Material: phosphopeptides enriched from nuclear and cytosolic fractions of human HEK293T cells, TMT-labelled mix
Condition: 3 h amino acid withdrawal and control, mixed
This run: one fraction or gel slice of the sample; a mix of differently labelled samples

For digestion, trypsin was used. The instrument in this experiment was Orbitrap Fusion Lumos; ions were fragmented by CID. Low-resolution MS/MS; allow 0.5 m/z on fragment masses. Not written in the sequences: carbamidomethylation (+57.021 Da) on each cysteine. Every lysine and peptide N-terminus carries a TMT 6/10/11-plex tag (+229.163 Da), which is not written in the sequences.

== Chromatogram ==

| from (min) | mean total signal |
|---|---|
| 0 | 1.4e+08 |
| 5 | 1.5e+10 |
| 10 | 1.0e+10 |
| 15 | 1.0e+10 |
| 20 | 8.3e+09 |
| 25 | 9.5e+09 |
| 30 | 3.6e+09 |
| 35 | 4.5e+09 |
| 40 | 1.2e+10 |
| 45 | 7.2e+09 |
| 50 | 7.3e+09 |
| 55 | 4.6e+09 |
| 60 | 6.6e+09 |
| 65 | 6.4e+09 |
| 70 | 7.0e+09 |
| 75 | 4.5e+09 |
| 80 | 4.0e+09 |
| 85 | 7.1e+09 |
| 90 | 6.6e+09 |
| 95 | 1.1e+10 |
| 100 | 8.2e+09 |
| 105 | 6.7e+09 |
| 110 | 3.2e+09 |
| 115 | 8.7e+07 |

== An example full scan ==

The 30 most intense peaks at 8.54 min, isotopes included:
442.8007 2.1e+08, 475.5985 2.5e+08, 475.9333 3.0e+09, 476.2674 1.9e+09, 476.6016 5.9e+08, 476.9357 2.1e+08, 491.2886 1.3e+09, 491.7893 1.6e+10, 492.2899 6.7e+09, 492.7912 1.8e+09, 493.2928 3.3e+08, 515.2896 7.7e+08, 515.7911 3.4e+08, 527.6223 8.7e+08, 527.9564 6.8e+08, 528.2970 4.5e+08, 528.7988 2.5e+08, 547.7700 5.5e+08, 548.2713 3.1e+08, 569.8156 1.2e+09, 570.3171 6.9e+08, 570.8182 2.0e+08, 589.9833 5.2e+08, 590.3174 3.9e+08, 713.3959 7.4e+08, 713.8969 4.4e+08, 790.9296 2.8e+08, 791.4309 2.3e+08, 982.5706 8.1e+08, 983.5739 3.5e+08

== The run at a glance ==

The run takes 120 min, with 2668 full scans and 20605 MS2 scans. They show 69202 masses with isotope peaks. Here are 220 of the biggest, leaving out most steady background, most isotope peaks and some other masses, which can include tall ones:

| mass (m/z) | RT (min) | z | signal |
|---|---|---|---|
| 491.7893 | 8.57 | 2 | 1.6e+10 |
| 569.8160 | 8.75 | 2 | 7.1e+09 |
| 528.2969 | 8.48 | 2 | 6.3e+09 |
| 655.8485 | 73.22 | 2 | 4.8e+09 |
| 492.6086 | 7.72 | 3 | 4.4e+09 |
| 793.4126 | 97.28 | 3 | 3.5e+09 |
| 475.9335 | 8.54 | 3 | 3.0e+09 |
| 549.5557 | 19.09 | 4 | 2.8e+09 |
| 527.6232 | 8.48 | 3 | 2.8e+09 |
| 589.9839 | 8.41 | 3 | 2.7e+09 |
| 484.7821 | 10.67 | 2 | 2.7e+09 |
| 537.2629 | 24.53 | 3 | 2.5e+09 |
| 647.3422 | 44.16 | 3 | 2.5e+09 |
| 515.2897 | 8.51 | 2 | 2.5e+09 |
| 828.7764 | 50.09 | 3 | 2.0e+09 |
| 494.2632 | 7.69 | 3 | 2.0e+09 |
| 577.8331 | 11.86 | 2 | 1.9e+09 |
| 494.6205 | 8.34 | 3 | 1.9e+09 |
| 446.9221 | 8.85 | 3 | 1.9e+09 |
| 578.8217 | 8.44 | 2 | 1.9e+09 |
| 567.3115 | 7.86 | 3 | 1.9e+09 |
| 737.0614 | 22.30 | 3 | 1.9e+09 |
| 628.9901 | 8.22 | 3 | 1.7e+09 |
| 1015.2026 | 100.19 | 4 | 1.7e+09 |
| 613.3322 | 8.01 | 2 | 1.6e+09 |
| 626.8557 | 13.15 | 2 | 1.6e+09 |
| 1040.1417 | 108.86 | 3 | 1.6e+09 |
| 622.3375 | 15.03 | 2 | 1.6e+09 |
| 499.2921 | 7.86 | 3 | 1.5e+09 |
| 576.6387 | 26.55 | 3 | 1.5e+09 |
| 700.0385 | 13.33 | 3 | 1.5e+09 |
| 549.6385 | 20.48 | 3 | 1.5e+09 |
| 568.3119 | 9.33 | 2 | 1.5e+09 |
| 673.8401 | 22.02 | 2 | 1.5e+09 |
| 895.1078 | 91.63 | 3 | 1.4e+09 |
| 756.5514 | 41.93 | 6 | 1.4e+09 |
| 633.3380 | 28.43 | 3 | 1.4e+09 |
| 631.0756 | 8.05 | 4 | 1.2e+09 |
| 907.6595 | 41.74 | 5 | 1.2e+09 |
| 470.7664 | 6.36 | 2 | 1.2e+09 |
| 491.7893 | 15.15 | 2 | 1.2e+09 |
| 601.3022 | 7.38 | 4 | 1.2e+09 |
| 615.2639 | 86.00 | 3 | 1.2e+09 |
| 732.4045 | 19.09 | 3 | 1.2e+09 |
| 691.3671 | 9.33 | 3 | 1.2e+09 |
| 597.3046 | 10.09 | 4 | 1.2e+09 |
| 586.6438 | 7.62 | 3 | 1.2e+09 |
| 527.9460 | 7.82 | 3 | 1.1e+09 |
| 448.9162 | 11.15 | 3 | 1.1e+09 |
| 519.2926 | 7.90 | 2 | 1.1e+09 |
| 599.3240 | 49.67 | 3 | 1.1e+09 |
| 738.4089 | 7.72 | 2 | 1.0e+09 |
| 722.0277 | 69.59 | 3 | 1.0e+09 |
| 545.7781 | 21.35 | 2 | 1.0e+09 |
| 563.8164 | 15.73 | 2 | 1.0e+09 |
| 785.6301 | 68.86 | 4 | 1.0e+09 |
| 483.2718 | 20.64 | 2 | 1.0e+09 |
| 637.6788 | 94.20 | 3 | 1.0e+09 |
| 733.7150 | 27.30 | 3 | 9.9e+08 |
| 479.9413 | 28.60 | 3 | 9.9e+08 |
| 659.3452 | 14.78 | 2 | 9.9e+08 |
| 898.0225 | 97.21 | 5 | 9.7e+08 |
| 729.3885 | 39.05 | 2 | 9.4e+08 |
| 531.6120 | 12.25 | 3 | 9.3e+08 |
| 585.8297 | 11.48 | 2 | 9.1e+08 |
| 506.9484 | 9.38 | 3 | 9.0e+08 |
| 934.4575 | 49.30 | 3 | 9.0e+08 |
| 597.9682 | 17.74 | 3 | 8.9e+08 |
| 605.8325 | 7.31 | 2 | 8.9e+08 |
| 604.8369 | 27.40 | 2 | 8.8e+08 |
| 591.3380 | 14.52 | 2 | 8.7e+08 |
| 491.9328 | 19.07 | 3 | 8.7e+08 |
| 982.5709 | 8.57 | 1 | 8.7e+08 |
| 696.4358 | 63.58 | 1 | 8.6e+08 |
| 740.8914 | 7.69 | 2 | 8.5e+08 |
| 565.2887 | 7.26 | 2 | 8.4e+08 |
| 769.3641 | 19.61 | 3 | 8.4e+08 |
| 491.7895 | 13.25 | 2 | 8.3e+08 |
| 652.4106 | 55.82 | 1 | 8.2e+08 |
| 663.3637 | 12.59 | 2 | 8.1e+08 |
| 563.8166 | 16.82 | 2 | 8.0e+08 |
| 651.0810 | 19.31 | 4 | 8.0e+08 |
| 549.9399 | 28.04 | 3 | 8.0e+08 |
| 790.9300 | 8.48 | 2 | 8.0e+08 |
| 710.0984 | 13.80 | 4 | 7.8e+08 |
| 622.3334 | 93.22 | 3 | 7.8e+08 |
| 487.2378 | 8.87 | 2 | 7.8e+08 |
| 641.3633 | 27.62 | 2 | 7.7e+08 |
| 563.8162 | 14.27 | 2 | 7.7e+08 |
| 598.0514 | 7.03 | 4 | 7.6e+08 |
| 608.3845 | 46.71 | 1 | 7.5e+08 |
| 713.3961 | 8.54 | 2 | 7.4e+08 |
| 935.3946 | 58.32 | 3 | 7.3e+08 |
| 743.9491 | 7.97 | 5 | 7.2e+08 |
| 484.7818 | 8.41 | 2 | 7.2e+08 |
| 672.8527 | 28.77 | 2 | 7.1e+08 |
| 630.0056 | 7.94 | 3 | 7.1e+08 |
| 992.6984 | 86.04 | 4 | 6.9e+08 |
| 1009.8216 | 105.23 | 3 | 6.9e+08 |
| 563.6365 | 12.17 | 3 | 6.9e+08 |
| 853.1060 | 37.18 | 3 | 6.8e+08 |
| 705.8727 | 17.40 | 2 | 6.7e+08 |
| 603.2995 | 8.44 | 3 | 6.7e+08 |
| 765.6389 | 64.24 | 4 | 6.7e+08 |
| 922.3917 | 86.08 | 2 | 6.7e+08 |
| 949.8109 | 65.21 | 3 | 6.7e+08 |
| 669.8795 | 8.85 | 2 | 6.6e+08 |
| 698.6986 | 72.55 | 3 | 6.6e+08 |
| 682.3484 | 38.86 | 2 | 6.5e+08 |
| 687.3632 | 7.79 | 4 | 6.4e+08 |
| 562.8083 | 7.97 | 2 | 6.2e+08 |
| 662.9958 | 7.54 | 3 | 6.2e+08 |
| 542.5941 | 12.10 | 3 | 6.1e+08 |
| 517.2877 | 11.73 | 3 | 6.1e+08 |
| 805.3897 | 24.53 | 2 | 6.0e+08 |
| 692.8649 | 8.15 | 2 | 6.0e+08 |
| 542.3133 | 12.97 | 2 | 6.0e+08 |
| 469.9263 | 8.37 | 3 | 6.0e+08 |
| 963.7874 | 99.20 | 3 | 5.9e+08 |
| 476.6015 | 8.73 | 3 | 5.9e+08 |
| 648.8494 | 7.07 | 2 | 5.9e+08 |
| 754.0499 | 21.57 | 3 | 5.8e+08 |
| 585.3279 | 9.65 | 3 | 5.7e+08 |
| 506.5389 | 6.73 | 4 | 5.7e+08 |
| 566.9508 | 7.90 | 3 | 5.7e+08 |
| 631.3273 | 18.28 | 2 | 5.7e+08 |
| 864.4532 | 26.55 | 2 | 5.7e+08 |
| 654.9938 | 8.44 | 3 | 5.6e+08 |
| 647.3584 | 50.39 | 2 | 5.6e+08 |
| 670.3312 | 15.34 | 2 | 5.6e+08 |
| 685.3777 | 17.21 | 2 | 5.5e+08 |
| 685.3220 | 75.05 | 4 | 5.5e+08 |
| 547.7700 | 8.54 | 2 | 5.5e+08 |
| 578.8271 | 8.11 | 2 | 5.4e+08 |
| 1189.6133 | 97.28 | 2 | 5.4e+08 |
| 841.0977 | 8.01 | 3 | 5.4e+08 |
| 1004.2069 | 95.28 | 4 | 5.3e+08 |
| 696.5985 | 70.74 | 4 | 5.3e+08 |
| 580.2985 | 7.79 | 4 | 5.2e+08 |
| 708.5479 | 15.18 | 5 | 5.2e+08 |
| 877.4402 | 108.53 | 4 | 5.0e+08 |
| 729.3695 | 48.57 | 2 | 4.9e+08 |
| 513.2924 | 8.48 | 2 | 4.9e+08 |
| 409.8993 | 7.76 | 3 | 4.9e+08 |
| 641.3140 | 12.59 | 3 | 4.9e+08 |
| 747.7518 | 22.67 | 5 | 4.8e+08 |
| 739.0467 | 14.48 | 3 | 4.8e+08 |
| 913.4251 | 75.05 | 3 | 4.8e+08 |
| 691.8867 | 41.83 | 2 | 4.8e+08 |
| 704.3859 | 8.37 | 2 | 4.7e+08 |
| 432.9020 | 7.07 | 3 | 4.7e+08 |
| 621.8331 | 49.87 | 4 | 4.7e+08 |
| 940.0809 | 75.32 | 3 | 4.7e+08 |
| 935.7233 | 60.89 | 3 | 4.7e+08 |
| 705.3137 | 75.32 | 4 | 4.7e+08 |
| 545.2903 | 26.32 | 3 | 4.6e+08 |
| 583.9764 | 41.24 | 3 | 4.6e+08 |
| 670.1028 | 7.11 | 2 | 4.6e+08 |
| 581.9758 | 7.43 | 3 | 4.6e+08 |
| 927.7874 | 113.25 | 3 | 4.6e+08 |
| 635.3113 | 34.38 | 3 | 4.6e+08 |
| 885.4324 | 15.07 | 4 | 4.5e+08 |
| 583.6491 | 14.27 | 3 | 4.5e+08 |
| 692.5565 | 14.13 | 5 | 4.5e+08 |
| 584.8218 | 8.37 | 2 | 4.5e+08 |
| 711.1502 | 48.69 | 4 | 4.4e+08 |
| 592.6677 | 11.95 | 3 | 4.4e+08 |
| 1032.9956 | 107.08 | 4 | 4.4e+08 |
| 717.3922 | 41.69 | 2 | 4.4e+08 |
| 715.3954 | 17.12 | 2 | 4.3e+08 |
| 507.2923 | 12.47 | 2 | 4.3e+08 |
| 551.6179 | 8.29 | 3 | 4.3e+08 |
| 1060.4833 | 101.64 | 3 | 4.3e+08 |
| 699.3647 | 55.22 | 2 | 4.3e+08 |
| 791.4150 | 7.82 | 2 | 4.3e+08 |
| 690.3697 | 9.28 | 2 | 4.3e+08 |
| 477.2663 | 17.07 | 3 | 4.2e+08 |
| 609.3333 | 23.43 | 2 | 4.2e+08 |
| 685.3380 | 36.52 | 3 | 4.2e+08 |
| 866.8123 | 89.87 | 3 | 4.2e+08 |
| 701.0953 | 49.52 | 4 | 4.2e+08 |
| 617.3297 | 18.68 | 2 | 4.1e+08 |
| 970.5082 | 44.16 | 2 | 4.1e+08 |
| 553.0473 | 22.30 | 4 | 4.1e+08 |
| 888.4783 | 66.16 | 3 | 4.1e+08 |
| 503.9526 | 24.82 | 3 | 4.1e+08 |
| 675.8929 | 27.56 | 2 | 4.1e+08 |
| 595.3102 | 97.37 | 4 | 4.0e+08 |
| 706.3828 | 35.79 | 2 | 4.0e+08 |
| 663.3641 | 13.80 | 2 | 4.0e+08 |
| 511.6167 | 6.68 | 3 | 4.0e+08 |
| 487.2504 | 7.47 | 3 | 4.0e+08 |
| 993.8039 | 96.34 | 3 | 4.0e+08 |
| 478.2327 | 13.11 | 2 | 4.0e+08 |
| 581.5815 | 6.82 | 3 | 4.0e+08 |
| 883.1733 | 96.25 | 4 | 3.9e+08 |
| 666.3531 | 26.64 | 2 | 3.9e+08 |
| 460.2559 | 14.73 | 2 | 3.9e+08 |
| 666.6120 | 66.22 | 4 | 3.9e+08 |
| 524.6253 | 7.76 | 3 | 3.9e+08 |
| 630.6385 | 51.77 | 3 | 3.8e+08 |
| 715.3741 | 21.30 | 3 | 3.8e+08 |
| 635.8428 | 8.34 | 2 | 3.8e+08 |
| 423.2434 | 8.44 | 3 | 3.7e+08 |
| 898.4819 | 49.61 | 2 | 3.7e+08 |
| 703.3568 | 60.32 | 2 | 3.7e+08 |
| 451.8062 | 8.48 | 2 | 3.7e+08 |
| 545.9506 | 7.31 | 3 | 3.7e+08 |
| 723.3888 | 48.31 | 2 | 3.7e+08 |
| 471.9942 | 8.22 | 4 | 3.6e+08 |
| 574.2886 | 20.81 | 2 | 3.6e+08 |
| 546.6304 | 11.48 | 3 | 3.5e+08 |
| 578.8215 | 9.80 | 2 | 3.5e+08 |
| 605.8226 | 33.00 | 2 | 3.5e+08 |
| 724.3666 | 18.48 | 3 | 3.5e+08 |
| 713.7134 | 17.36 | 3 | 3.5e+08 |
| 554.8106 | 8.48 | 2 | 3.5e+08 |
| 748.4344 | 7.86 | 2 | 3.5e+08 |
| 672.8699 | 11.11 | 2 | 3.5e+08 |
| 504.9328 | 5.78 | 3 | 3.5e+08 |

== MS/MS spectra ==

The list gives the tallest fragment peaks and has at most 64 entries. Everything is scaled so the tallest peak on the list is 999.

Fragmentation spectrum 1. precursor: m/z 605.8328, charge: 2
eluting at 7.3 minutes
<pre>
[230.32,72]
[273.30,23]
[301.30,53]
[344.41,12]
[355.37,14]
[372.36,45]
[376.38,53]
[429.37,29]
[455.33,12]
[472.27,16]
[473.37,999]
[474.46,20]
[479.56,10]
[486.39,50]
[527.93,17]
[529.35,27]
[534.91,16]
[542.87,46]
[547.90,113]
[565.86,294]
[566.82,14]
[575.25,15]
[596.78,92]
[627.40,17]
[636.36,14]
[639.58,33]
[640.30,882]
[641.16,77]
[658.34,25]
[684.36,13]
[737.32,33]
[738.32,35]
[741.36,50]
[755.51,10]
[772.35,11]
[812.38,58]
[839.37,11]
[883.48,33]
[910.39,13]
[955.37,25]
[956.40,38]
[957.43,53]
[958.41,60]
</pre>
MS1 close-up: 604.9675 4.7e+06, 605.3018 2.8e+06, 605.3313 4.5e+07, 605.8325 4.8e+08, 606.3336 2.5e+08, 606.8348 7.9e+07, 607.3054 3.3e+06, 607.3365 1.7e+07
Peaks accounted for:
m/z 273.30: a1
m/z 301.30: b1
m/z 372.36: b2
m/z 376.38: y1
m/z 429.37: b3
m/z 473.37: y2
m/z 474.46: y2 isotope
m/z 486.39: b4
m/z 529.35: a5
m/z 596.78: parent-H2O++
m/z 627.40: y4-H3PO4
m/z 640.30: b6-H3PO4
m/z 641.16: b6-H3PO4 isotope
m/z 738.32: b6
Top hit: AAGGAT(+79.97)PK
Confidence: 98%
From: Histone H1.2 (H1-2, P16403)

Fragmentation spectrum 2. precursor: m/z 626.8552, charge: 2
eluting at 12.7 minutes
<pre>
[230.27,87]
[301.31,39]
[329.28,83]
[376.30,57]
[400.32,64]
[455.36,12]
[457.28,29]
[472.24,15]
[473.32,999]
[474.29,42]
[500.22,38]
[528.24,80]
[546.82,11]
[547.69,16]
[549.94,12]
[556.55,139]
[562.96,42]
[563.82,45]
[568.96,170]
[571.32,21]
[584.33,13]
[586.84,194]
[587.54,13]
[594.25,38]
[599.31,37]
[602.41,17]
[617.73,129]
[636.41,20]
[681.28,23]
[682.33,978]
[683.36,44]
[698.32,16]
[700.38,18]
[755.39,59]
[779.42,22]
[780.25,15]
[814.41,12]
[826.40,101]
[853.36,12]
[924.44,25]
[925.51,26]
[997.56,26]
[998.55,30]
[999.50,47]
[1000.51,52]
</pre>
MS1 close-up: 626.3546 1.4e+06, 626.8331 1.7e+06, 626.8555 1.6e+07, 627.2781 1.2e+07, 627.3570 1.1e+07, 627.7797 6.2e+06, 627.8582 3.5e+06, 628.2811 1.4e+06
Peaks accounted for:
m/z 301.31: a1
m/z 329.28: b1
m/z 376.30: y1
m/z 400.32: b2
m/z 457.28: b3
m/z 473.32: y2
m/z 474.29: y2 isotope
m/z 528.24: b4
m/z 556.55: y3-H3PO4
m/z 571.32: a5
m/z 599.31: b5
m/z 617.73: parent-H2O++
m/z 636.41: y3-H2O
m/z 682.33: b6-H3PO4
m/z 683.36: b6-H3PO4 isotope
m/z 698.32: y5-H3PO4
m/z 755.39: y6-H3PO4
m/z 826.40: y7-H3PO4
m/z 924.44: y7
Top hit: VAGAAT(+79.97)PK
Confidence: 99%
From: Histone H1.3 (H1-3, P16402)

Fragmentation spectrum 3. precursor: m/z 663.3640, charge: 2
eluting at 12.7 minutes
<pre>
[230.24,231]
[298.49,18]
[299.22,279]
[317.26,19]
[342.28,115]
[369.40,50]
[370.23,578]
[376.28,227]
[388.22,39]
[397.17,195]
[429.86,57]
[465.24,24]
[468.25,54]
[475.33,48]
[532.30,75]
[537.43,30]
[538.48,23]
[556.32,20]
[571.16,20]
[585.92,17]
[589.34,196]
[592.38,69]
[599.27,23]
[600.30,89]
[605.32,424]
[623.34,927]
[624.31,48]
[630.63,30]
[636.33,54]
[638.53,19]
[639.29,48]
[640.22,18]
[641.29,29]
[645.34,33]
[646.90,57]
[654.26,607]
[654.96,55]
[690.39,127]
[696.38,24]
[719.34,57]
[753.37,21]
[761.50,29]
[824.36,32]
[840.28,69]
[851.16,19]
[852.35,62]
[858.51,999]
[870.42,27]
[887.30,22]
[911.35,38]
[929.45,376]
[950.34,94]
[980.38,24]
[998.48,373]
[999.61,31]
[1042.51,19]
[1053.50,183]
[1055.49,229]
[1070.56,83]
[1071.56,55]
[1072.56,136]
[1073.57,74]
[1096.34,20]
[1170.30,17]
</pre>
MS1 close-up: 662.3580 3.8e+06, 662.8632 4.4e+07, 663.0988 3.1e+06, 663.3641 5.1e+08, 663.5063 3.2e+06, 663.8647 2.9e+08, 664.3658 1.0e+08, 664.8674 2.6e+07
Peaks accounted for:
m/z 370.23: b2-H3PO4
m/z 376.28: y1
m/z 397.17: b1
m/z 429.86: y7++
m/z 465.24: y8++
m/z 468.25: b2
m/z 475.33: y2
m/z 532.30: y3
m/z 589.34: y4
m/z 636.33: b4
m/z 639.29: b5-H3PO4
m/z 640.22: b5-H3PO4 isotope
m/z 654.26: parent-H2O++
m/z 690.39: y5
m/z 696.38: b6-H3PO4
m/z 719.34: b5-H2O
m/z 753.37: b7-H3PO4
m/z 761.50: y6
m/z 852.35: b8-H3PO4
m/z 858.51: y7
m/z 929.45: y8
m/z 950.34: b8
Top hit: S(+79.97)APATGGVK
Confidence: 99%
From: Histone H3.1 (H3C1, P68431) (or a close relative)

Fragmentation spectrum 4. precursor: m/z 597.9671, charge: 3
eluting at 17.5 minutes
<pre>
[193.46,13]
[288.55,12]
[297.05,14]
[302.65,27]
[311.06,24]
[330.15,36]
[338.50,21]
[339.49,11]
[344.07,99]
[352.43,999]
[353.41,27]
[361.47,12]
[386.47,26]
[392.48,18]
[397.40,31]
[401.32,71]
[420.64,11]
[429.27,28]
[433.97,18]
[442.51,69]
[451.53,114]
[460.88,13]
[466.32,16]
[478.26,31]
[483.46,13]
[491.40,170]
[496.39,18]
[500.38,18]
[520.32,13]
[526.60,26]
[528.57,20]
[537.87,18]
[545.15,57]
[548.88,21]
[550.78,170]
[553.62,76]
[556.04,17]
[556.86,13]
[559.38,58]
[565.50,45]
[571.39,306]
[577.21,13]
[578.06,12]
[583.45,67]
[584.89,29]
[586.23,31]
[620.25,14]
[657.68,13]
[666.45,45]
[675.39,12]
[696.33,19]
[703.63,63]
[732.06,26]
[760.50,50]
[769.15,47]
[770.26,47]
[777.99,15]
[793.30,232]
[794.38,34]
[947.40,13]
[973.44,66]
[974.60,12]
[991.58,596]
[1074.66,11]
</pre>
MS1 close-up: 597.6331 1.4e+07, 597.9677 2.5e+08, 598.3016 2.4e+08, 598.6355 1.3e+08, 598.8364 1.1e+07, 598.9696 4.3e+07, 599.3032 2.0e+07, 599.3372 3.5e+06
Peaks accounted for:
m/z 352.43: b4-H3PO4++
m/z 397.40: y7++
m/z 451.53: b6-H3PO4++
m/z 491.40: b6-H2O++
m/z 528.57: b8-H3PO4++
m/z 548.88: b7++
m/z 584.89: b9-H3PO4++
m/z 666.45: b10-H3PO4++
m/z 732.06: b11-H3PO4++
m/z 760.50: b12-H3PO4++
m/z 793.30: y7
m/z 794.38: y7 isotope
m/z 991.58: y9
Top hit: RPHT(+79.97)PTPGIYMGR
Confidence: 99%
From: Transformer-2 protein homolog beta (TRA2B, P62995)

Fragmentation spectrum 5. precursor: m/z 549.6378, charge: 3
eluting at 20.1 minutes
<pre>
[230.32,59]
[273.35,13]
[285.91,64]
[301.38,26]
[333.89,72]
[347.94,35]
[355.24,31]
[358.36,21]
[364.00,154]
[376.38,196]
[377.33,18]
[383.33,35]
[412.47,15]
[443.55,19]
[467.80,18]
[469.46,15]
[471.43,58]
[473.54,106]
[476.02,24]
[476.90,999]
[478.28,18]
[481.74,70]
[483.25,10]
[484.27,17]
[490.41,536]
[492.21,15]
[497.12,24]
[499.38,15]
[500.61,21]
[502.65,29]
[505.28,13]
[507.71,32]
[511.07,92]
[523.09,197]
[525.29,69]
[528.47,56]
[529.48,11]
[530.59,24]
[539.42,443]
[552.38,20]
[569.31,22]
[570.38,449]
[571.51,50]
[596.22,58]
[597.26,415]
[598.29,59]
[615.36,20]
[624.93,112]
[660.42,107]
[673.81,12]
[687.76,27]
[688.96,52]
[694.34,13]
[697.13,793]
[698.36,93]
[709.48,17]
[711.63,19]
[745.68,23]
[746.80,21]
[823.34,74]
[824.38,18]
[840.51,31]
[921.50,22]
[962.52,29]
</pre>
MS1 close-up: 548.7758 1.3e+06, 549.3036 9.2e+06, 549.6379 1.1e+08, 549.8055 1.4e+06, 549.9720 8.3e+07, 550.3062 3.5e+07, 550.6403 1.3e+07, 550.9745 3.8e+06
Peaks accounted for:
m/z 301.38: b1
m/z 347.94: b6-H3PO4++
m/z 364.00: y4++
m/z 376.38: y1
m/z 377.33: y1 isotope
m/z 471.43: b3
m/z 473.54: y2
m/z 476.90: y6++
m/z 490.41: b8-H3PO4++
m/z 528.47: b4
m/z 529.48: b4 isotope
m/z 539.42: b8++
m/z 570.38: y3
m/z 571.51: y3 isotope
m/z 624.93: y10-H3PO4++
m/z 921.50: b7
Top hit: AGLGS(+79.97)PERPPK
Confidence: 99%
From: Coiled-coil domain-containing protein 86 (CCDC86, Q9H6F5)

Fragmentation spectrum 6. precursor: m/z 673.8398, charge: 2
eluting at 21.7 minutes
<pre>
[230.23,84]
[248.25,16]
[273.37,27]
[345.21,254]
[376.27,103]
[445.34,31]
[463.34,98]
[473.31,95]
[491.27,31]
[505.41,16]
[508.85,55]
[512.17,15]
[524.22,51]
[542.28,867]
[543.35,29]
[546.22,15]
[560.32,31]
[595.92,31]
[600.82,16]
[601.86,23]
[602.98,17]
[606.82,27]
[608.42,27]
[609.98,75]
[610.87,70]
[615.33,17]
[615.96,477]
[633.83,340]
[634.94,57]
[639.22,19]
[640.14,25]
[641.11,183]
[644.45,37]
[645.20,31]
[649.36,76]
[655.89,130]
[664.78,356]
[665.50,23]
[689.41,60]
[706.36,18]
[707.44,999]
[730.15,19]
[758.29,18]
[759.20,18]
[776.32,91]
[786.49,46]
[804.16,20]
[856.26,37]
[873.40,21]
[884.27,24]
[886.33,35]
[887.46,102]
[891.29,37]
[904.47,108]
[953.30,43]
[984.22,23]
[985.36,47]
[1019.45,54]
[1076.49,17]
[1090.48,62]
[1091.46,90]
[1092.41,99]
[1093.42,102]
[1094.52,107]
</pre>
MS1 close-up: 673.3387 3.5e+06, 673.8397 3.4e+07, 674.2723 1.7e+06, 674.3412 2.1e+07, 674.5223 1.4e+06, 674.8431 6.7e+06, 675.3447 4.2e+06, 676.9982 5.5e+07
Peaks accounted for:
m/z 345.21: b1
m/z 376.27: y1
m/z 463.34: y2
m/z 473.31: b2
m/z 542.28: b3-H3PO4
m/z 543.35: b3-H3PO4 isotope
m/z 640.14: b3
m/z 664.78: parent-H2O++
m/z 689.41: y4-H2O
m/z 707.44: y4
m/z 776.32: y5-H3PO4
m/z 786.49: b5-H3PO4
m/z 873.40: b6-H3PO4
m/z 884.27: b5
m/z 904.47: y6-H3PO4
Top hit: DQS(+79.97)PFSK
Confidence: 99%
From: Peptidyl-prolyl cis-trans isomerase G (PPIG, Q13427)

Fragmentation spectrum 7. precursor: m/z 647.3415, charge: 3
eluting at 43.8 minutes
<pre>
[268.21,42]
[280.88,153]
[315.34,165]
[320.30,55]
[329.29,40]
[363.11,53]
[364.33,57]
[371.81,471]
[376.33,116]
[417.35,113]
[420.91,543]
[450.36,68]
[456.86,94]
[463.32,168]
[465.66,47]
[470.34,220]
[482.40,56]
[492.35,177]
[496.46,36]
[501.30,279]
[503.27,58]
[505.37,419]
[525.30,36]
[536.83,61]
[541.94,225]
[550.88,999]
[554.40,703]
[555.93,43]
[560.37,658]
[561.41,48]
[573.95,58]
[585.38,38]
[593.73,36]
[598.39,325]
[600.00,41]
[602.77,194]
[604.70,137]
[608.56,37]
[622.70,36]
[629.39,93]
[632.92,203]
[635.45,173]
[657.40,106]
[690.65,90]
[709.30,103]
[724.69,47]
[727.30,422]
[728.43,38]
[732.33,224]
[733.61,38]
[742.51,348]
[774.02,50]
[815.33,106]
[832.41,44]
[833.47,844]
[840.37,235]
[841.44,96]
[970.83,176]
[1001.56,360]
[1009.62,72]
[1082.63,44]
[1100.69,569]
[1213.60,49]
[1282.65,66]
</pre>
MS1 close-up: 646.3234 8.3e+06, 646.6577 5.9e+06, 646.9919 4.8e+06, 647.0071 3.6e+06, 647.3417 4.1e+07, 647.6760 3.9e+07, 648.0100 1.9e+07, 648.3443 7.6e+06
Peaks accounted for:
m/z 280.88: y3++
m/z 315.34: y4-H3PO4++
m/z 364.33: y4++
m/z 371.81: y5-H3PO4++
m/z 376.33: y1
m/z 417.35: b6++
m/z 420.91: y5++
m/z 456.86: b7-H2O++ or y7-H3PO4++
m/z 463.32: y2
m/z 465.66: b7++
m/z 470.34: y6++
m/z 492.35: b8-H2O++
m/z 501.30: b8++
m/z 503.27: b3
m/z 505.37: y8-H3PO4++
m/z 541.94: b9-H2O++
m/z 550.88: b9++
m/z 554.40: y8++
m/z 555.93: y9-H3PO4++
m/z 560.37: y3
m/z 561.41: y3 isotope
m/z 598.39: b10-H2O++
m/z 604.70: y9++
m/z 629.39: y4-H3PO4
m/z 690.65: b12-H3PO4++ or b11++
m/z 709.30: y4-H2O
m/z 727.30: y4
m/z 728.43: y4 isotope
m/z 732.33: b5
m/z 742.51: y5-H3PO4
m/z 774.02: b13-H2O++
m/z 815.33: b6-H2O
m/z 833.47: b6
m/z 840.37: y5
m/z 841.44: y5 isotope
m/z 1001.56: b8
m/z 1009.62: y8-H3PO4
m/z 1082.63: b9-H2O
m/z 1100.69: b9
m/z 1213.60: b10
m/z 1282.65: b11-H3PO4
Top hit: GTDTQTPAVLS(+79.97)PSK
Confidence: 99%
From: 28S rRNA (cytosine(4447)-C(5))-methyltransferase (NOP2, P46087)

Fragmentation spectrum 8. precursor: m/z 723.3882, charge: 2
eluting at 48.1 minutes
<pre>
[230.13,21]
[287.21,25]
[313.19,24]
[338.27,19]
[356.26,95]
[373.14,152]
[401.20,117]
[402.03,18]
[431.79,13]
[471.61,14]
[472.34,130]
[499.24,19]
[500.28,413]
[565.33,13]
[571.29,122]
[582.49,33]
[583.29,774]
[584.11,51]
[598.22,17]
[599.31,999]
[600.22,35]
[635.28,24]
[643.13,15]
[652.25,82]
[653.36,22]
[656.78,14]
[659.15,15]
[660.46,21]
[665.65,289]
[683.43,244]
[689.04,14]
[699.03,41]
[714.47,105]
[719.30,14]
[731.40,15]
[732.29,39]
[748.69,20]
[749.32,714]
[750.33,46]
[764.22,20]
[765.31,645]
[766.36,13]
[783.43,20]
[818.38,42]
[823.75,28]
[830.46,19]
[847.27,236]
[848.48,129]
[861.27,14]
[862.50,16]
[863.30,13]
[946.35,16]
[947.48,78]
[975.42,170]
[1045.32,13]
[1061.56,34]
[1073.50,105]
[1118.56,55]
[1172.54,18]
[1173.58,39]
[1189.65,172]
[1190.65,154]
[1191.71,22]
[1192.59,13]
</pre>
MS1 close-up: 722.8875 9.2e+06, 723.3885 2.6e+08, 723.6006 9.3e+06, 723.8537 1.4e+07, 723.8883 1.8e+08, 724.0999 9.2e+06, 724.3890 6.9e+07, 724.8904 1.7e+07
Peaks accounted for:
m/z 287.21: b1
m/z 373.14: y3 or a2
m/z 401.20: b2
m/z 402.03: b2 isotope
m/z 472.34: a3
m/z 500.28: b3
m/z 571.29: a4
m/z 583.29: y5
m/z 584.11: y5 isotope
m/z 599.31: b4
m/z 600.22: b4 isotope
m/z 652.25: y6-H3PO4
m/z 653.36: y6-H3PO4 isotope
m/z 714.47: parent-H2O++
m/z 732.29: y6-H2O
m/z 749.32: y7-H3PO4
m/z 765.31: b6-H3PO4
m/z 766.36: b6-H3PO4 isotope
m/z 847.27: y7
m/z 862.50: b7-H3PO4
m/z 947.48: y9-H3PO4
m/z 975.42: b8-H3PO4
m/z 1061.56: y10-H3PO4
m/z 1073.50: b8
m/z 1173.58: b10-H3PO4
Top hit: GNVVPS(+79.97)PLPTR
Confidence: 99%
From: Calcium-regulated heat-stable protein 1 (CARHSP1, Q9Y2V2)

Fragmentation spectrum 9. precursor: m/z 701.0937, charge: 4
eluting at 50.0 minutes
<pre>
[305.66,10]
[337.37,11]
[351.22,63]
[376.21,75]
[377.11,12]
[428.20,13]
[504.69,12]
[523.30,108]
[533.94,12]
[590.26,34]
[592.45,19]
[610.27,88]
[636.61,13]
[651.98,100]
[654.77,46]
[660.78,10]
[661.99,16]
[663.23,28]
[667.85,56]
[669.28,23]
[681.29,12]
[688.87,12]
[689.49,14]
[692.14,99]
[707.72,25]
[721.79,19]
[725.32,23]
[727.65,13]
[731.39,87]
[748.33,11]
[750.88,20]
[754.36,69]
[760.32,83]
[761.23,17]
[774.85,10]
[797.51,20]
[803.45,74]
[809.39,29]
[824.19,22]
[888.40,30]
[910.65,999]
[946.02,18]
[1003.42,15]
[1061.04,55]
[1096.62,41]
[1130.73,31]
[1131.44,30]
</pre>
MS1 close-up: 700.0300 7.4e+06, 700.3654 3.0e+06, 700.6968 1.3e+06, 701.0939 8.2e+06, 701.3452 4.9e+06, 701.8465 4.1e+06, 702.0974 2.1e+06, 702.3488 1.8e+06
Peaks accounted for:
m/z 351.22: b2++
m/z 376.21: y1
m/z 377.11: y1 isotope
m/z 523.30: y2
m/z 590.26: b7++
m/z 610.27: y3
m/z 824.19: b11++
m/z 888.40: b12++
m/z 1061.04: b15++
m/z 1096.62: b16++
Top hit: NKPGPNIES(+79.97)GNEDDDASFK
Confidence: 99%
From: Eukaryotic translation initiation factor 5B (EIF5B, O60841)

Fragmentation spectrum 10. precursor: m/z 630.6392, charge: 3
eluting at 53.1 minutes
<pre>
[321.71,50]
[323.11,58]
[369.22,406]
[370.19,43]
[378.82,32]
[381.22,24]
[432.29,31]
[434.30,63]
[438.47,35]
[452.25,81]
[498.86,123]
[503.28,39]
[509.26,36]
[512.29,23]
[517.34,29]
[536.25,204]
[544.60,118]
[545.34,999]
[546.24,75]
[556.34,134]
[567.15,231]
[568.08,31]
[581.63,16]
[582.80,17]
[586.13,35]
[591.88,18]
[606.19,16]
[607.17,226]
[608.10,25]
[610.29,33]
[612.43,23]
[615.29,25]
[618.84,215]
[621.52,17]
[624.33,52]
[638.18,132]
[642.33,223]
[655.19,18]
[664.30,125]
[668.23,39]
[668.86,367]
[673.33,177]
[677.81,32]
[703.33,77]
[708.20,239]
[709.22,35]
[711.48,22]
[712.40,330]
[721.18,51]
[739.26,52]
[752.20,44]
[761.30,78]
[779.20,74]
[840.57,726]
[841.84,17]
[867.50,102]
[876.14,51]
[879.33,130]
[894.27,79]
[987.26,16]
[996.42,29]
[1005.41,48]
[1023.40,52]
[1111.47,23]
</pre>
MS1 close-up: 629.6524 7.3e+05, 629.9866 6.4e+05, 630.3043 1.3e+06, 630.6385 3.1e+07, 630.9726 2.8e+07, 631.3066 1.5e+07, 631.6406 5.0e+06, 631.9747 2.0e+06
Peaks accounted for:
m/z 369.22: y3
m/z 370.19: y3 isotope
m/z 432.29: b2
m/z 498.86: b7++
m/z 509.26: y5-H3PO4
m/z 512.29: y9++
m/z 517.34: a3
m/z 536.25: y4
m/z 545.34: b3
m/z 546.24: b3 isotope
m/z 556.34: b8++
m/z 567.15: y10-H2O++
m/z 607.17: y5
m/z 608.10: y5 isotope
m/z 610.29: y6-H3PO4
m/z 642.33: b4 or b10++
m/z 664.30: y12-H2O++
m/z 668.86: b11-H2O++
m/z 673.33: y12++
m/z 677.81: b11++
m/z 708.20: y6
m/z 709.22: y6 isotope
m/z 712.40: b12-H3PO4++
m/z 739.26: b5
m/z 779.20: y7
m/z 867.50: b6
m/z 894.27: y8
m/z 996.42: b7
m/z 1023.40: y9
m/z 1111.47: b8
Top hit: MALPPQEDATAS(+79.97)PPR
Confidence: 99%
From: Serine/arginine repetitive matrix protein 2 (SRRM2, Q9UQ35)

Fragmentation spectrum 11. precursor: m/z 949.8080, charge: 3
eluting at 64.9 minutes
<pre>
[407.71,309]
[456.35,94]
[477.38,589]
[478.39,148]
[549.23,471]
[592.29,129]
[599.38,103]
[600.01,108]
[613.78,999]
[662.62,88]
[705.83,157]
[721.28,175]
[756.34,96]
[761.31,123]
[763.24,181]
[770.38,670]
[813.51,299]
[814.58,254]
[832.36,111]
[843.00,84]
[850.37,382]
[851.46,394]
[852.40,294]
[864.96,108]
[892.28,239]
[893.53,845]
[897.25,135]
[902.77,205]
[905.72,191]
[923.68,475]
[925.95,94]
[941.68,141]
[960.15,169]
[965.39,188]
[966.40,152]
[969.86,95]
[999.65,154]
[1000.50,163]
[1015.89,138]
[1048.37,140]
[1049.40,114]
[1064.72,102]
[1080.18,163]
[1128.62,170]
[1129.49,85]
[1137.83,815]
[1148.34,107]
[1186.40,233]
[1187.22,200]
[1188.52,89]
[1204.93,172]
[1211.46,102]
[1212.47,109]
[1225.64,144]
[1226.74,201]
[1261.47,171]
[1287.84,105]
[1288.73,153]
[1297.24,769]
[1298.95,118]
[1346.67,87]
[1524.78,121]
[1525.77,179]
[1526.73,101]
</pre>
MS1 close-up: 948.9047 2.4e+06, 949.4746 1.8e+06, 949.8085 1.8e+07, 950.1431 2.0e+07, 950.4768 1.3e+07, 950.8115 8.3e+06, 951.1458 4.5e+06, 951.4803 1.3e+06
Peaks accounted for:
m/z 407.71: b3++
m/z 456.35: b2
m/z 477.38: y2
m/z 478.39: y2 isotope
m/z 549.23: b6++
m/z 592.29: y3
m/z 613.78: b7++
m/z 705.83: b9++
m/z 721.28: y4
m/z 763.24: y10++
m/z 770.38: b10++
m/z 813.51: b3
m/z 832.36: y5-H2O
m/z 850.37: y5
m/z 851.46: b11++
m/z 965.39: y6
m/z 969.86: y14++
m/z 999.65: b13++
m/z 1048.37: y7-H3PO4
m/z 1049.40: y7-H3PO4 isotope
m/z 1128.62: b15++
m/z 1211.46: y8-H3PO4
m/z 1225.64: b7
Top hit: LLKPGEEPSEYT(+79.97)DEEDTK
Confidence: 90%
Close rivals: LLKPGEEPS(+79.97)EYTDEEDTK 5%
From: Membrane-associated progesterone receptor component 2 (PGRMC2, O15173)

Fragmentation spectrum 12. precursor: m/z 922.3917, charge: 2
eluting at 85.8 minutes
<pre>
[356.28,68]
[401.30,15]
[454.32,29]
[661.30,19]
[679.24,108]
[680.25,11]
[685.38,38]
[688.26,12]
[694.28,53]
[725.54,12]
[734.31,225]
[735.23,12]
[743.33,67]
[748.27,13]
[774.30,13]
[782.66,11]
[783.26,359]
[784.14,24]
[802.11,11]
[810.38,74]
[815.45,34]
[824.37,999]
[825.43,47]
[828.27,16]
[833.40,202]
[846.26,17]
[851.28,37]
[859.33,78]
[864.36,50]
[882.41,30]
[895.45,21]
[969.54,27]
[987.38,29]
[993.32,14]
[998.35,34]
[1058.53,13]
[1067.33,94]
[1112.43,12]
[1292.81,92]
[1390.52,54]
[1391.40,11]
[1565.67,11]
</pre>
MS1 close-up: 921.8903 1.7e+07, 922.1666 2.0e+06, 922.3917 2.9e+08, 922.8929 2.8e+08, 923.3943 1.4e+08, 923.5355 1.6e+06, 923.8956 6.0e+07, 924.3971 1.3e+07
Peaks accounted for:
m/z 356.28: b2-H3PO4
m/z 661.30: y5-H2O
m/z 679.24: y5
m/z 680.25: y5 isotope
m/z 688.26: b4
m/z 734.31: b10-H3PO4++
m/z 748.27: y6-H3PO4
m/z 783.26: b10++ or b11-H3PO4++
m/z 828.27: y6-H2O
m/z 833.40: b5-H2O
m/z 851.28: b5
m/z 895.45: y7-H3PO4
m/z 998.35: b6
m/z 1058.53: y8-H3PO4
m/z 1067.33: b7-H3PO4
m/z 1390.52: y10
m/z 1565.67: b10
Top hit: GS(+79.97)PHYFS(+79.97)PFRPY
Confidence: 99%
From: Serine/arginine-rich splicing factor 9 (SRSF9, Q13242)

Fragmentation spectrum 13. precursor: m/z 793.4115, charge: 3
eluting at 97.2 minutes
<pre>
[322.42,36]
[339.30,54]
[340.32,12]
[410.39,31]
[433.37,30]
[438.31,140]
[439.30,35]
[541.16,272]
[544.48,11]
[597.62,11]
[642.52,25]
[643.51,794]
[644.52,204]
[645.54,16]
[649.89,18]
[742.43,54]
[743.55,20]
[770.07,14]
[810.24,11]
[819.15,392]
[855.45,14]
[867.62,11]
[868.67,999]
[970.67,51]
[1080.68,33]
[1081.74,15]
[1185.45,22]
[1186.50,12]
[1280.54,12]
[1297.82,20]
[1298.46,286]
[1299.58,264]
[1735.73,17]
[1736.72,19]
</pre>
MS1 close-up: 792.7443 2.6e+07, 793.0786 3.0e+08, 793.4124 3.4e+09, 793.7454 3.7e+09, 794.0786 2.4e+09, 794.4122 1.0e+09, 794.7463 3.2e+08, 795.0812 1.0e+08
Peaks accounted for:
m/z 322.42: y4++
m/z 433.37: y2
m/z 541.16: y8++
m/z 643.51: y4
m/z 644.52: y4 isotope
m/z 742.43: y5
m/z 743.55: y5 isotope
m/z 819.15: b12++
m/z 868.67: b13++
m/z 1080.68: y8
m/z 1081.74: y8 isotope
m/z 1185.45: b8
m/z 1186.50: b8 isotope
m/z 1297.82: b10-H3PO4
m/z 1298.46: b9
m/z 1299.58: b9 isotope
m/z 1735.73: b13
m/z 1736.72: b13 isotope
Top hit: ATNES(+79.97)EDEIPQLVPIGK
Confidence: 95%
Close rivals: AT(+79.97)NESEDEIPQLVPIGK 5%
From: Ribosomal L1 domain-containing protein 1 (RSL1D1, O76021)

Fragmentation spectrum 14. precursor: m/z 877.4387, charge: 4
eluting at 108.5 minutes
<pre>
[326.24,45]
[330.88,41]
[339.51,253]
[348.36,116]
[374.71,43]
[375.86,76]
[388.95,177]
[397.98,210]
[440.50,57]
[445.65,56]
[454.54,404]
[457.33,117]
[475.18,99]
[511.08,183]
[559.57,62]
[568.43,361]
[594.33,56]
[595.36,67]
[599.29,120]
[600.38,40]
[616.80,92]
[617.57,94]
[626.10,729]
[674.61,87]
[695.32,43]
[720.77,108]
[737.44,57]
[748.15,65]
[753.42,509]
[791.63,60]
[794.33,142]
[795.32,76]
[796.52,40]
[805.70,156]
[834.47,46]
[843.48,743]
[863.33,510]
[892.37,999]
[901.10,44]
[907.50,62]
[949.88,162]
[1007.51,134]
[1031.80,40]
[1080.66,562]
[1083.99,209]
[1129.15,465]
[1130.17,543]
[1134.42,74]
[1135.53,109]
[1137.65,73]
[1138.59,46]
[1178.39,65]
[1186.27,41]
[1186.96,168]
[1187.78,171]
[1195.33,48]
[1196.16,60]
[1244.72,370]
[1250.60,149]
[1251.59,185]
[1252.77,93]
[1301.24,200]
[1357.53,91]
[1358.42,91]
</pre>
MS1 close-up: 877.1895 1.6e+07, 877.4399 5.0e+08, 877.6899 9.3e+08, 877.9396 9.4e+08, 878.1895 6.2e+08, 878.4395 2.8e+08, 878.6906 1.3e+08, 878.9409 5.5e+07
Peaks accounted for:
m/z 348.36: b4++
m/z 397.98: b5++
m/z 454.54: b6++
m/z 457.33: b2
m/z 511.08: b7++
m/z 568.43: b8++
m/z 594.33: b3
m/z 599.29: y5
m/z 600.38: y5 isotope
m/z 626.10: b9++
m/z 674.61: b10++
m/z 695.32: b4
m/z 720.77: y18+++ or y19-H3PO4+++
m/z 737.44: y12++
m/z 753.42: y19+++
m/z 791.63: y20+++
m/z 794.33: b5
m/z 795.32: b5 isotope
m/z 805.70: b12++
m/z 834.47: y14-H2O++
m/z 843.48: y14++
m/z 863.33: b13++
m/z 892.37: y15++
m/z 907.50: b6
m/z 949.88: y16++
m/z 1031.80: y18-H3PO4++
m/z 1080.66: y18++
m/z 1129.15: y19++
m/z 1134.42: y9
m/z 1135.53: b8
m/z 1137.65: y20-H3PO4++
m/z 1186.96: y20++ or b19++
m/z 1195.33: y21-H3PO4++
m/z 1250.60: b9
m/z 1251.59: y22-H3PO4++
m/z 1357.53: y23++ or y24-H3PO4++
Top hit: INHTVILDDPFDDPPDLLIPDRS(+79.97)PEPTR
Confidence: 85%
Close rivals: INHTVILDDPFDDPPDLLIPDRSPEPT(+79.97)R 15%
From: Peptidyl-prolyl cis-trans isomerase-like 4 (PPIL4, Q8WUA2)

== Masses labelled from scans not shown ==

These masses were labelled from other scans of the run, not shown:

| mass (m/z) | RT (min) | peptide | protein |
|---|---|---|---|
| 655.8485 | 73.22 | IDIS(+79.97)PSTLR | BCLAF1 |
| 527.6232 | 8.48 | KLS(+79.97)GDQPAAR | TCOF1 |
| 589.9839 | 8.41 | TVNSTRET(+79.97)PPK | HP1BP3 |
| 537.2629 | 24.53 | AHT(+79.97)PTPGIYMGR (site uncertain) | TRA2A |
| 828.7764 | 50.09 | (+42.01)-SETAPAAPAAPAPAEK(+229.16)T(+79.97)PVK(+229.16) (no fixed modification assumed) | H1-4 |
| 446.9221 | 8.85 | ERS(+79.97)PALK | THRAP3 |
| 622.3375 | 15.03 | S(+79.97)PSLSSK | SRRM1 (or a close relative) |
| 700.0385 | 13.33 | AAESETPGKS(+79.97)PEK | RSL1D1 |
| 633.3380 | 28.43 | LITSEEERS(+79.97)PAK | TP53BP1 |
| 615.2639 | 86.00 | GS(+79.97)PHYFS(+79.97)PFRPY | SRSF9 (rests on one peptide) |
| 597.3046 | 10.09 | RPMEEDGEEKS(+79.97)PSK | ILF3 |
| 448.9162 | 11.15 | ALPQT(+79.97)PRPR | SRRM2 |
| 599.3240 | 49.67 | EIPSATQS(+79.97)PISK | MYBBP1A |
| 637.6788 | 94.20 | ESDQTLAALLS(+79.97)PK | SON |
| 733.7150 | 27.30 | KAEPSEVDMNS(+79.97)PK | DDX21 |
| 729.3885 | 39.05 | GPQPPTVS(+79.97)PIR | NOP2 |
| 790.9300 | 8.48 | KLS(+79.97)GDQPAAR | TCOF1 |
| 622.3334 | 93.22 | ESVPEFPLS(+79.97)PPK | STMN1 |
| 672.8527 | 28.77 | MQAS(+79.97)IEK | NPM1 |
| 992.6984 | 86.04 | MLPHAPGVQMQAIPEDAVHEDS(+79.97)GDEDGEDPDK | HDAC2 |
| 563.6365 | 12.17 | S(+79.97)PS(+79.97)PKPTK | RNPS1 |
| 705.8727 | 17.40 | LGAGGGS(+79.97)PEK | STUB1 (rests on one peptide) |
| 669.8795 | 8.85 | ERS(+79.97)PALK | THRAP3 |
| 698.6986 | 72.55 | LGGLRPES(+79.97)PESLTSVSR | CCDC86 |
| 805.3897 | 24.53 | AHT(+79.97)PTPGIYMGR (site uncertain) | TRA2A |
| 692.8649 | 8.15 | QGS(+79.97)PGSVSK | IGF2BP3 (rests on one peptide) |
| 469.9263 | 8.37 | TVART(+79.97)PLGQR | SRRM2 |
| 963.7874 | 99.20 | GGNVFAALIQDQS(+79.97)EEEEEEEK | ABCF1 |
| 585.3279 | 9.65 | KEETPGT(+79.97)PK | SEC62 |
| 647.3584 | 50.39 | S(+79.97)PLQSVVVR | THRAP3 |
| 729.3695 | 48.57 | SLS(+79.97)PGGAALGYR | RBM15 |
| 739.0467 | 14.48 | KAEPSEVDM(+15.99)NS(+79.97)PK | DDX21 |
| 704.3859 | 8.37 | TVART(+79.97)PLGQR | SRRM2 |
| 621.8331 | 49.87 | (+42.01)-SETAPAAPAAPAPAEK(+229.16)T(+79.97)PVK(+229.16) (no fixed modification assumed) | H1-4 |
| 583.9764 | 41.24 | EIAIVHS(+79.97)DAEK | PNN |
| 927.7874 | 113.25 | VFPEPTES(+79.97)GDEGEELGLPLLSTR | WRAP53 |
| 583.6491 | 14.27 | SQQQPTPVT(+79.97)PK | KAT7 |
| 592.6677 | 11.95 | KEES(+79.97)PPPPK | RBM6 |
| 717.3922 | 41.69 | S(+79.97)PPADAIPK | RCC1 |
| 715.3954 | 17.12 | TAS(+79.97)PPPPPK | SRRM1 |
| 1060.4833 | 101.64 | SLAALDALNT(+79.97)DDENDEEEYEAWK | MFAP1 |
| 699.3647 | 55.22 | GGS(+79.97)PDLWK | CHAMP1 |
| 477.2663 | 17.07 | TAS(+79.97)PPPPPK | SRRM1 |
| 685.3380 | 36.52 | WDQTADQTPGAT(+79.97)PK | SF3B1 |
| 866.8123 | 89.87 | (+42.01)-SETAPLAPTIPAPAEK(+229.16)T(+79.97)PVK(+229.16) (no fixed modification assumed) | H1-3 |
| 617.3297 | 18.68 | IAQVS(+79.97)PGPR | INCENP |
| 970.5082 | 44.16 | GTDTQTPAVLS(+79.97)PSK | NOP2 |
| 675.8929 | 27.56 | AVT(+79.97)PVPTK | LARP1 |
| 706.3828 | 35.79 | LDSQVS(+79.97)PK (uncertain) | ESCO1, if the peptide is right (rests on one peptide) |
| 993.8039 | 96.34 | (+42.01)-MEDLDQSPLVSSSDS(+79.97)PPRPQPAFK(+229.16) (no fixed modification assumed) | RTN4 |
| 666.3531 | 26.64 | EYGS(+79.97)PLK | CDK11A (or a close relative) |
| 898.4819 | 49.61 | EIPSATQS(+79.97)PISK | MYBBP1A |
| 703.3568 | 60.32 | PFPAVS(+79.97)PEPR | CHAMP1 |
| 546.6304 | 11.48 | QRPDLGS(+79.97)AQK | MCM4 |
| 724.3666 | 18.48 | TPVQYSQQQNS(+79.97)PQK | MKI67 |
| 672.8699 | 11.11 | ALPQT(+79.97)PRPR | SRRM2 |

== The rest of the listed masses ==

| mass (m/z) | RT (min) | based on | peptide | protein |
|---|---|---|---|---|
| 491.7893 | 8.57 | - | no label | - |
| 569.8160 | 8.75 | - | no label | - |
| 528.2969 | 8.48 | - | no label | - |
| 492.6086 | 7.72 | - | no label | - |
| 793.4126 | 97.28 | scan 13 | ATNES(+79.97)EDEIPQLVPIGK (site uncertain) | RSL1D1 |
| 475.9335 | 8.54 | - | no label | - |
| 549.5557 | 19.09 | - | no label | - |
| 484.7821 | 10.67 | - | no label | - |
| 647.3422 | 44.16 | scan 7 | GTDTQTPAVLS(+79.97)PSK | NOP2 |
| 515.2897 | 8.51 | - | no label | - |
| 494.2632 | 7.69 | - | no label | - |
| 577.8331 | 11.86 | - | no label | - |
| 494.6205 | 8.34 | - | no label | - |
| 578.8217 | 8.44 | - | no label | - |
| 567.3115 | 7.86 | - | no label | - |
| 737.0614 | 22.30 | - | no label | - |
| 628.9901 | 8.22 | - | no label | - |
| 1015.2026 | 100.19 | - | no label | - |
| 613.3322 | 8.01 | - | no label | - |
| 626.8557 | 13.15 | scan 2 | VAGAAT(+79.97)PK | H1-3 |
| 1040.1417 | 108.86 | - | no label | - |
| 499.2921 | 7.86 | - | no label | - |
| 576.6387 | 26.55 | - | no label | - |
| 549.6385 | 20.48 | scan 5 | AGLGS(+79.97)PERPPK | CCDC86 |
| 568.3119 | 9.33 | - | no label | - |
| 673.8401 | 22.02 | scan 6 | DQS(+79.97)PFSK | PPIG |
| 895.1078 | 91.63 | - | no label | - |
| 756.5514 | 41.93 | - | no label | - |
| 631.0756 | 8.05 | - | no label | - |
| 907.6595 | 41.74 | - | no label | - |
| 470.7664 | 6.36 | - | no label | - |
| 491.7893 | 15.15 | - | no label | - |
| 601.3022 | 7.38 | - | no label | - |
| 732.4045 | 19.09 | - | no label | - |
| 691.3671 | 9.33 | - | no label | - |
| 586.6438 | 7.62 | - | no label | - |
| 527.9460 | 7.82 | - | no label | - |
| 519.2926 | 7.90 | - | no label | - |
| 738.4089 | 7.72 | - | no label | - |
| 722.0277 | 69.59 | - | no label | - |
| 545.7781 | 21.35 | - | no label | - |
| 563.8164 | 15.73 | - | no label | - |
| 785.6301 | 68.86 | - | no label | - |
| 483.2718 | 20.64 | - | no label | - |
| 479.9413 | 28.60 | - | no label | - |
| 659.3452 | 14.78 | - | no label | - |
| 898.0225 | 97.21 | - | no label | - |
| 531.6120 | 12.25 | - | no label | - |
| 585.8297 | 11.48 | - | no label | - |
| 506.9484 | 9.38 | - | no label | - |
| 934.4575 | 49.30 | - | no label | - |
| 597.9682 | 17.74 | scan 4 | RPHT(+79.97)PTPGIYMGR | TRA2B |
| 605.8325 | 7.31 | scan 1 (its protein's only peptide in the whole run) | AAGGAT(+79.97)PK | H1-2 (rests on one peptide) |
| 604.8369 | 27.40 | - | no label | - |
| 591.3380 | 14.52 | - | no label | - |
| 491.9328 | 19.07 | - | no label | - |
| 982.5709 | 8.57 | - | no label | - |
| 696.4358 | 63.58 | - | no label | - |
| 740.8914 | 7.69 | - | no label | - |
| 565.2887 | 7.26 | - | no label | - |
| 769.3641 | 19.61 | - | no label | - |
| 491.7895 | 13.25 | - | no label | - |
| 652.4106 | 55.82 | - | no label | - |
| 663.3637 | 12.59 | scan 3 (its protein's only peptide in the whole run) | S(+79.97)APATGGVK | H3C1 (or a close relative) (rests on one peptide) |
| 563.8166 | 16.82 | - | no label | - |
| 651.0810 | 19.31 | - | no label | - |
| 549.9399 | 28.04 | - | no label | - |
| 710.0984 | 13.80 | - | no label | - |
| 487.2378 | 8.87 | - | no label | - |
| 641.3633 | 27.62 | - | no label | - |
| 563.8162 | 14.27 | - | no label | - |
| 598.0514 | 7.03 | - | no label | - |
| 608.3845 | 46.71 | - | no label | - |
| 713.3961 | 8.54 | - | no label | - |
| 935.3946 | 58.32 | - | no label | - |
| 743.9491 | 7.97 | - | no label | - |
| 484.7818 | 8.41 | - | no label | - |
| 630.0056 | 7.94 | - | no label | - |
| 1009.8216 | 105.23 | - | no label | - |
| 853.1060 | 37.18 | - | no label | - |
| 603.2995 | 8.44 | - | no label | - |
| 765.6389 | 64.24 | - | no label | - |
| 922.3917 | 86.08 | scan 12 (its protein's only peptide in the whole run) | GS(+79.97)PHYFS(+79.97)PFRPY | SRSF9 (rests on one peptide) |
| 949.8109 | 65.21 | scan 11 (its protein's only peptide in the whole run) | LLKPGEEPSEYT(+79.97)DEEDTK (site uncertain) | PGRMC2 (rests on one peptide) |
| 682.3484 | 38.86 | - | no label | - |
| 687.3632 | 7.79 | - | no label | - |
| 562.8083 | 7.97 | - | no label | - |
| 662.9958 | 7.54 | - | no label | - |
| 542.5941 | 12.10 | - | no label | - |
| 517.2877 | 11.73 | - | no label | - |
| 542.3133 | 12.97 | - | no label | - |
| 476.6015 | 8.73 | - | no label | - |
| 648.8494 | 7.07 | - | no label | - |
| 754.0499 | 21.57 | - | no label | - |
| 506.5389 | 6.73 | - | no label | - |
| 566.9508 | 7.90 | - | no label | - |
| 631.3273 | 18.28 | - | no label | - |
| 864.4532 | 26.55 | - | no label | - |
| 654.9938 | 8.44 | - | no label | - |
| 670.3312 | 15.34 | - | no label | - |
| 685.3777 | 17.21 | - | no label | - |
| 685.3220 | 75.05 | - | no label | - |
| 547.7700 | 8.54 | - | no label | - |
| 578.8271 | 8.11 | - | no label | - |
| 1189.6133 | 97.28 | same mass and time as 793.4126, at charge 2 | ATNES(+79.97)EDEIPQLVPIGK (site uncertain) | RSL1D1 |
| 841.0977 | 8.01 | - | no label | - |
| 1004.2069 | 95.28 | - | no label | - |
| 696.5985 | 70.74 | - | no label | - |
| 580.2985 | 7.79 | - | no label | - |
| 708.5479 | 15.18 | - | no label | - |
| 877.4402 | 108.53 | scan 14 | INHTVILDDPFDDPPDLLIPDRS(+79.97)PEPTR (site uncertain) | PPIL4 |
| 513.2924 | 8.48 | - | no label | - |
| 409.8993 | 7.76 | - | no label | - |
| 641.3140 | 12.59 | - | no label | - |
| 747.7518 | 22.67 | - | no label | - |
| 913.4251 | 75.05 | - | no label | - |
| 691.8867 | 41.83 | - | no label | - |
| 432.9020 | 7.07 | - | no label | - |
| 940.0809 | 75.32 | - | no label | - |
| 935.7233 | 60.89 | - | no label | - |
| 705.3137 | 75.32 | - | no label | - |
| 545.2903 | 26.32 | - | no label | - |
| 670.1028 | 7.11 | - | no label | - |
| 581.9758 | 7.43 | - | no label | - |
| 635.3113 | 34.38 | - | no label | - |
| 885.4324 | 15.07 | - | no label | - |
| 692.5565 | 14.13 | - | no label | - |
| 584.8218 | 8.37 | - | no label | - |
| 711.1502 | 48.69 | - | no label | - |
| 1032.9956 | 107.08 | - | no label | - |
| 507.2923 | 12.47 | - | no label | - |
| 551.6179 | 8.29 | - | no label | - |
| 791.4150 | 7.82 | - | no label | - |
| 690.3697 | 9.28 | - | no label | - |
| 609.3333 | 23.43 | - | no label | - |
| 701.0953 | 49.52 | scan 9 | NKPGPNIES(+79.97)GNEDDDASFK | EIF5B |
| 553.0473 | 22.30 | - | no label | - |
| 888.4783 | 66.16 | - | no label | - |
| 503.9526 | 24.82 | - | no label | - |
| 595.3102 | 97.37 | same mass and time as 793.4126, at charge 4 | ATNES(+79.97)EDEIPQLVPIGK (site uncertain) | RSL1D1 |
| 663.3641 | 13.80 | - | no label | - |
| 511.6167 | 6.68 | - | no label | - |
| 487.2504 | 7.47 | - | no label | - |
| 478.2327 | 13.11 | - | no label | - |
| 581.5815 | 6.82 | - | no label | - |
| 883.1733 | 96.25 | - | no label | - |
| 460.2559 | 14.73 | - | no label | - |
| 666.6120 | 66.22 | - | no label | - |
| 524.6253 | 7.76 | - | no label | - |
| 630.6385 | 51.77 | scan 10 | MALPPQEDATAS(+79.97)PPR | SRRM2 |
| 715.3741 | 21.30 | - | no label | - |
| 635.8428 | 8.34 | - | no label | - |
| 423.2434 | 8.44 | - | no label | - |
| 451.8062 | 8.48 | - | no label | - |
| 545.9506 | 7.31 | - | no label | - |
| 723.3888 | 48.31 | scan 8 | GNVVPS(+79.97)PLPTR | CARHSP1 |
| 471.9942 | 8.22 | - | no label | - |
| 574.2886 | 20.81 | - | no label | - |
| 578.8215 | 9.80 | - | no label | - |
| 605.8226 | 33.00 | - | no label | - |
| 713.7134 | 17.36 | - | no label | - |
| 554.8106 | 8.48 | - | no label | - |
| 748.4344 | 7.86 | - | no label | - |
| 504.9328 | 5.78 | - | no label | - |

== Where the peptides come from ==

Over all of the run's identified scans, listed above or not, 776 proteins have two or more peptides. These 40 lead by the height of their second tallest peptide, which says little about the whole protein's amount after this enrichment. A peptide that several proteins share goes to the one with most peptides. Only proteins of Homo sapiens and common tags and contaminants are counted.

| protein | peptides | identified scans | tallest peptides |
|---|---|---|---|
| Bcl-2-associated transcription factor 1 (BCLAF1, Q9NYF8) | 16 | 31 | 4.8e+09 2.7e+09 3.3e+08 |
| Histone H1.4 (H1-4, P10412) | 4 | 17 | 4.5e+09 2.0e+09 2.6e+08 |
| Serine/arginine repetitive matrix protein 1 (SRRM1, Q8IYB3) | 17 | 29 | 1.6e+09 1.5e+09 4.3e+08 |
| Ribosomal L1 domain-containing protein 1 (RSL1D1, O76021) | 3 | 9 | 3.5e+09 1.5e+09 1.4e+08 |
| Serine/arginine repetitive matrix protein 2 (SRRM2, Q9UQ35) | 49 | 102 | 1.1e+09 1.1e+09 4.7e+08 |
| 28S rRNA (cytosine(4447)-C(5))-methyltransferase (NOP2, P46087) | 5 | 10 | 2.5e+09 9.4e+08 1.3e+07 |
| Nucleophosmin (NPM1, P06748) | 7 | 39 | 7.1e+08 6.6e+08 1.3e+07 |
| Coiled-coil domain-containing protein 86 (CCDC86, Q9H6F5) | 6 | 16 | 1.5e+09 6.6e+08 1.4e+08 |
| Thyroid hormone receptor-associated protein 3 (THRAP3, Q9Y2W1) | 12 | 27 | 1.9e+09 5.6e+08 4.9e+08 |
| Histone H1.3 (H1-3, P16402) | 2 | 6 | 1.6e+09 4.2e+08 |
| Chromosome alignment-maintaining phosphoprotein 1 (CHAMP1, Q96JM3) | 15 | 24 | 4.3e+08 3.7e+08 1.0e+08 |
| TP53-binding protein 1 (TP53BP1, Q12888) | 22 | 50 | 1.4e+09 3.2e+08 2.1e+08 |
| Treacle protein (TCOF1, Q13428) | 17 | 27 | 8.0e+08 2.9e+08 2.5e+08 |
| Nuclear ubiquitous casein and cyclin-dependent kinase substrate 1 (NUCKS1, Q9H1E3) | 16 | 30 | 3.3e+09 1.9e+08 1.8e+08 |
| DNA topoisomerase 2-beta (TOP2B, Q02880) | 13 | 35 | 1.6e+09 1.8e+08 7.4e+07 |
| Translocation protein SEC62 (SEC62, Q99442) | 3 | 5 | 5.7e+08 1.8e+08 0 |
| Zinc finger protein 280C (ZNF280C, Q8ND82) | 2 | 4 | 3.2e+08 1.8e+08 |
| Pinin (PNN, Q9H307) | 5 | 10 | 4.6e+08 1.7e+08 4.8e+07 |
| Serrate RNA effector molecule homolog (SRRT, Q9BXP5) | 3 | 3 | 3.3e+08 1.7e+08 1.2e+07 |
| Microtubule-associated protein 4 (MAP4, P27816) | 6 | 11 | 2.3e+08 1.6e+08 8.2e+07 |
| Proliferation marker protein Ki-67 (MKI67, P46013) | 26 | 52 | 3.5e+08 1.5e+08 1.3e+08 |
| Zinc finger CCCH domain-containing protein 13 (ZC3H13, Q5T200) | 10 | 13 | 3.2e+08 1.4e+08 4.5e+07 |
| RNA-binding protein 15 (RBM15, Q96T37) | 3 | 5 | 4.9e+08 1.4e+08 0 |
| Calcium-regulated heat-stable protein 1 (CARHSP1, Q9Y2V2) | 5 | 7 | 3.7e+08 1.3e+08 2.7e+07 |
| Cyclin-dependent kinase 12 (CDK12, Q9NYV4) | 8 | 11 | 2.0e+08 1.2e+08 2.5e+07 |
| Protein ELYS (AHCTF1, Q8WYP5) | 10 | 16 | 1.2e+08 1.1e+08 3.4e+07 |
| Remodeling and spacing factor 1 (RSF1, Q96T23) | 9 | 13 | 1.4e+08 1.1e+08 4.9e+07 |
| La-related protein 1 (LARP1, Q6PKG0) | 8 | 12 | 4.1e+08 1.1e+08 2.7e+07 |
| Peptidyl-prolyl cis-trans isomerase G (PPIG, Q13427) | 5 | 10 | 1.5e+09 1.1e+08 2.1e+07 |
| Helicase SRCAP (SRCAP, Q6ZRS2) | 5 | 7 | 1.1e+08 1.1e+08 3.9e+06 |
| Peptidyl-prolyl cis-trans isomerase-like 4 (PPIL4, Q8WUA2) | 3 | 5 | 5.0e+08 1.1e+08 9.4e+06 |
| DNA ligase 1 (LIG1, P18858) | 2 | 5 | 1.4e+08 1.0e+08 |
| SWI/SNF complex subunit SMARCC1 (SMARCC1, Q92922) | 3 | 4 | 1.3e+08 9.9e+07 0 |
| Condensin complex subunit 2 (NCAPH, Q15003) | 4 | 5 | 1.3e+08 9.7e+07 6.9e+06 |
| Apoptotic chromatin condensation inducer in the nucleus (ACIN1, Q9UKV3) | 9 | 13 | 1.4e+08 9.3e+07 9.2e+07 |
| RNA-binding protein 6 (RBM6, P78332) | 4 | 7 | 4.4e+08 9.3e+07 2.8e+06 |
| Nucleolar protein 14 (NOP14, P78316) | 2 | 6 | 1.5e+08 9.0e+07 |
| Ras-responsive element-binding protein 1 (RREB1, Q92766) | 6 | 11 | 2.1e+08 8.9e+07 2.9e+07 |
| Ubiquitin-associated protein 2-like (UBAP2L, Q14157) | 5 | 13 | 1.2e+08 8.7e+07 3.5e+07 |
| ESF1 homolog (ESF1, Q9H501) | 3 | 4 | 1.2e+08 8.5e+07 1.1e+06 |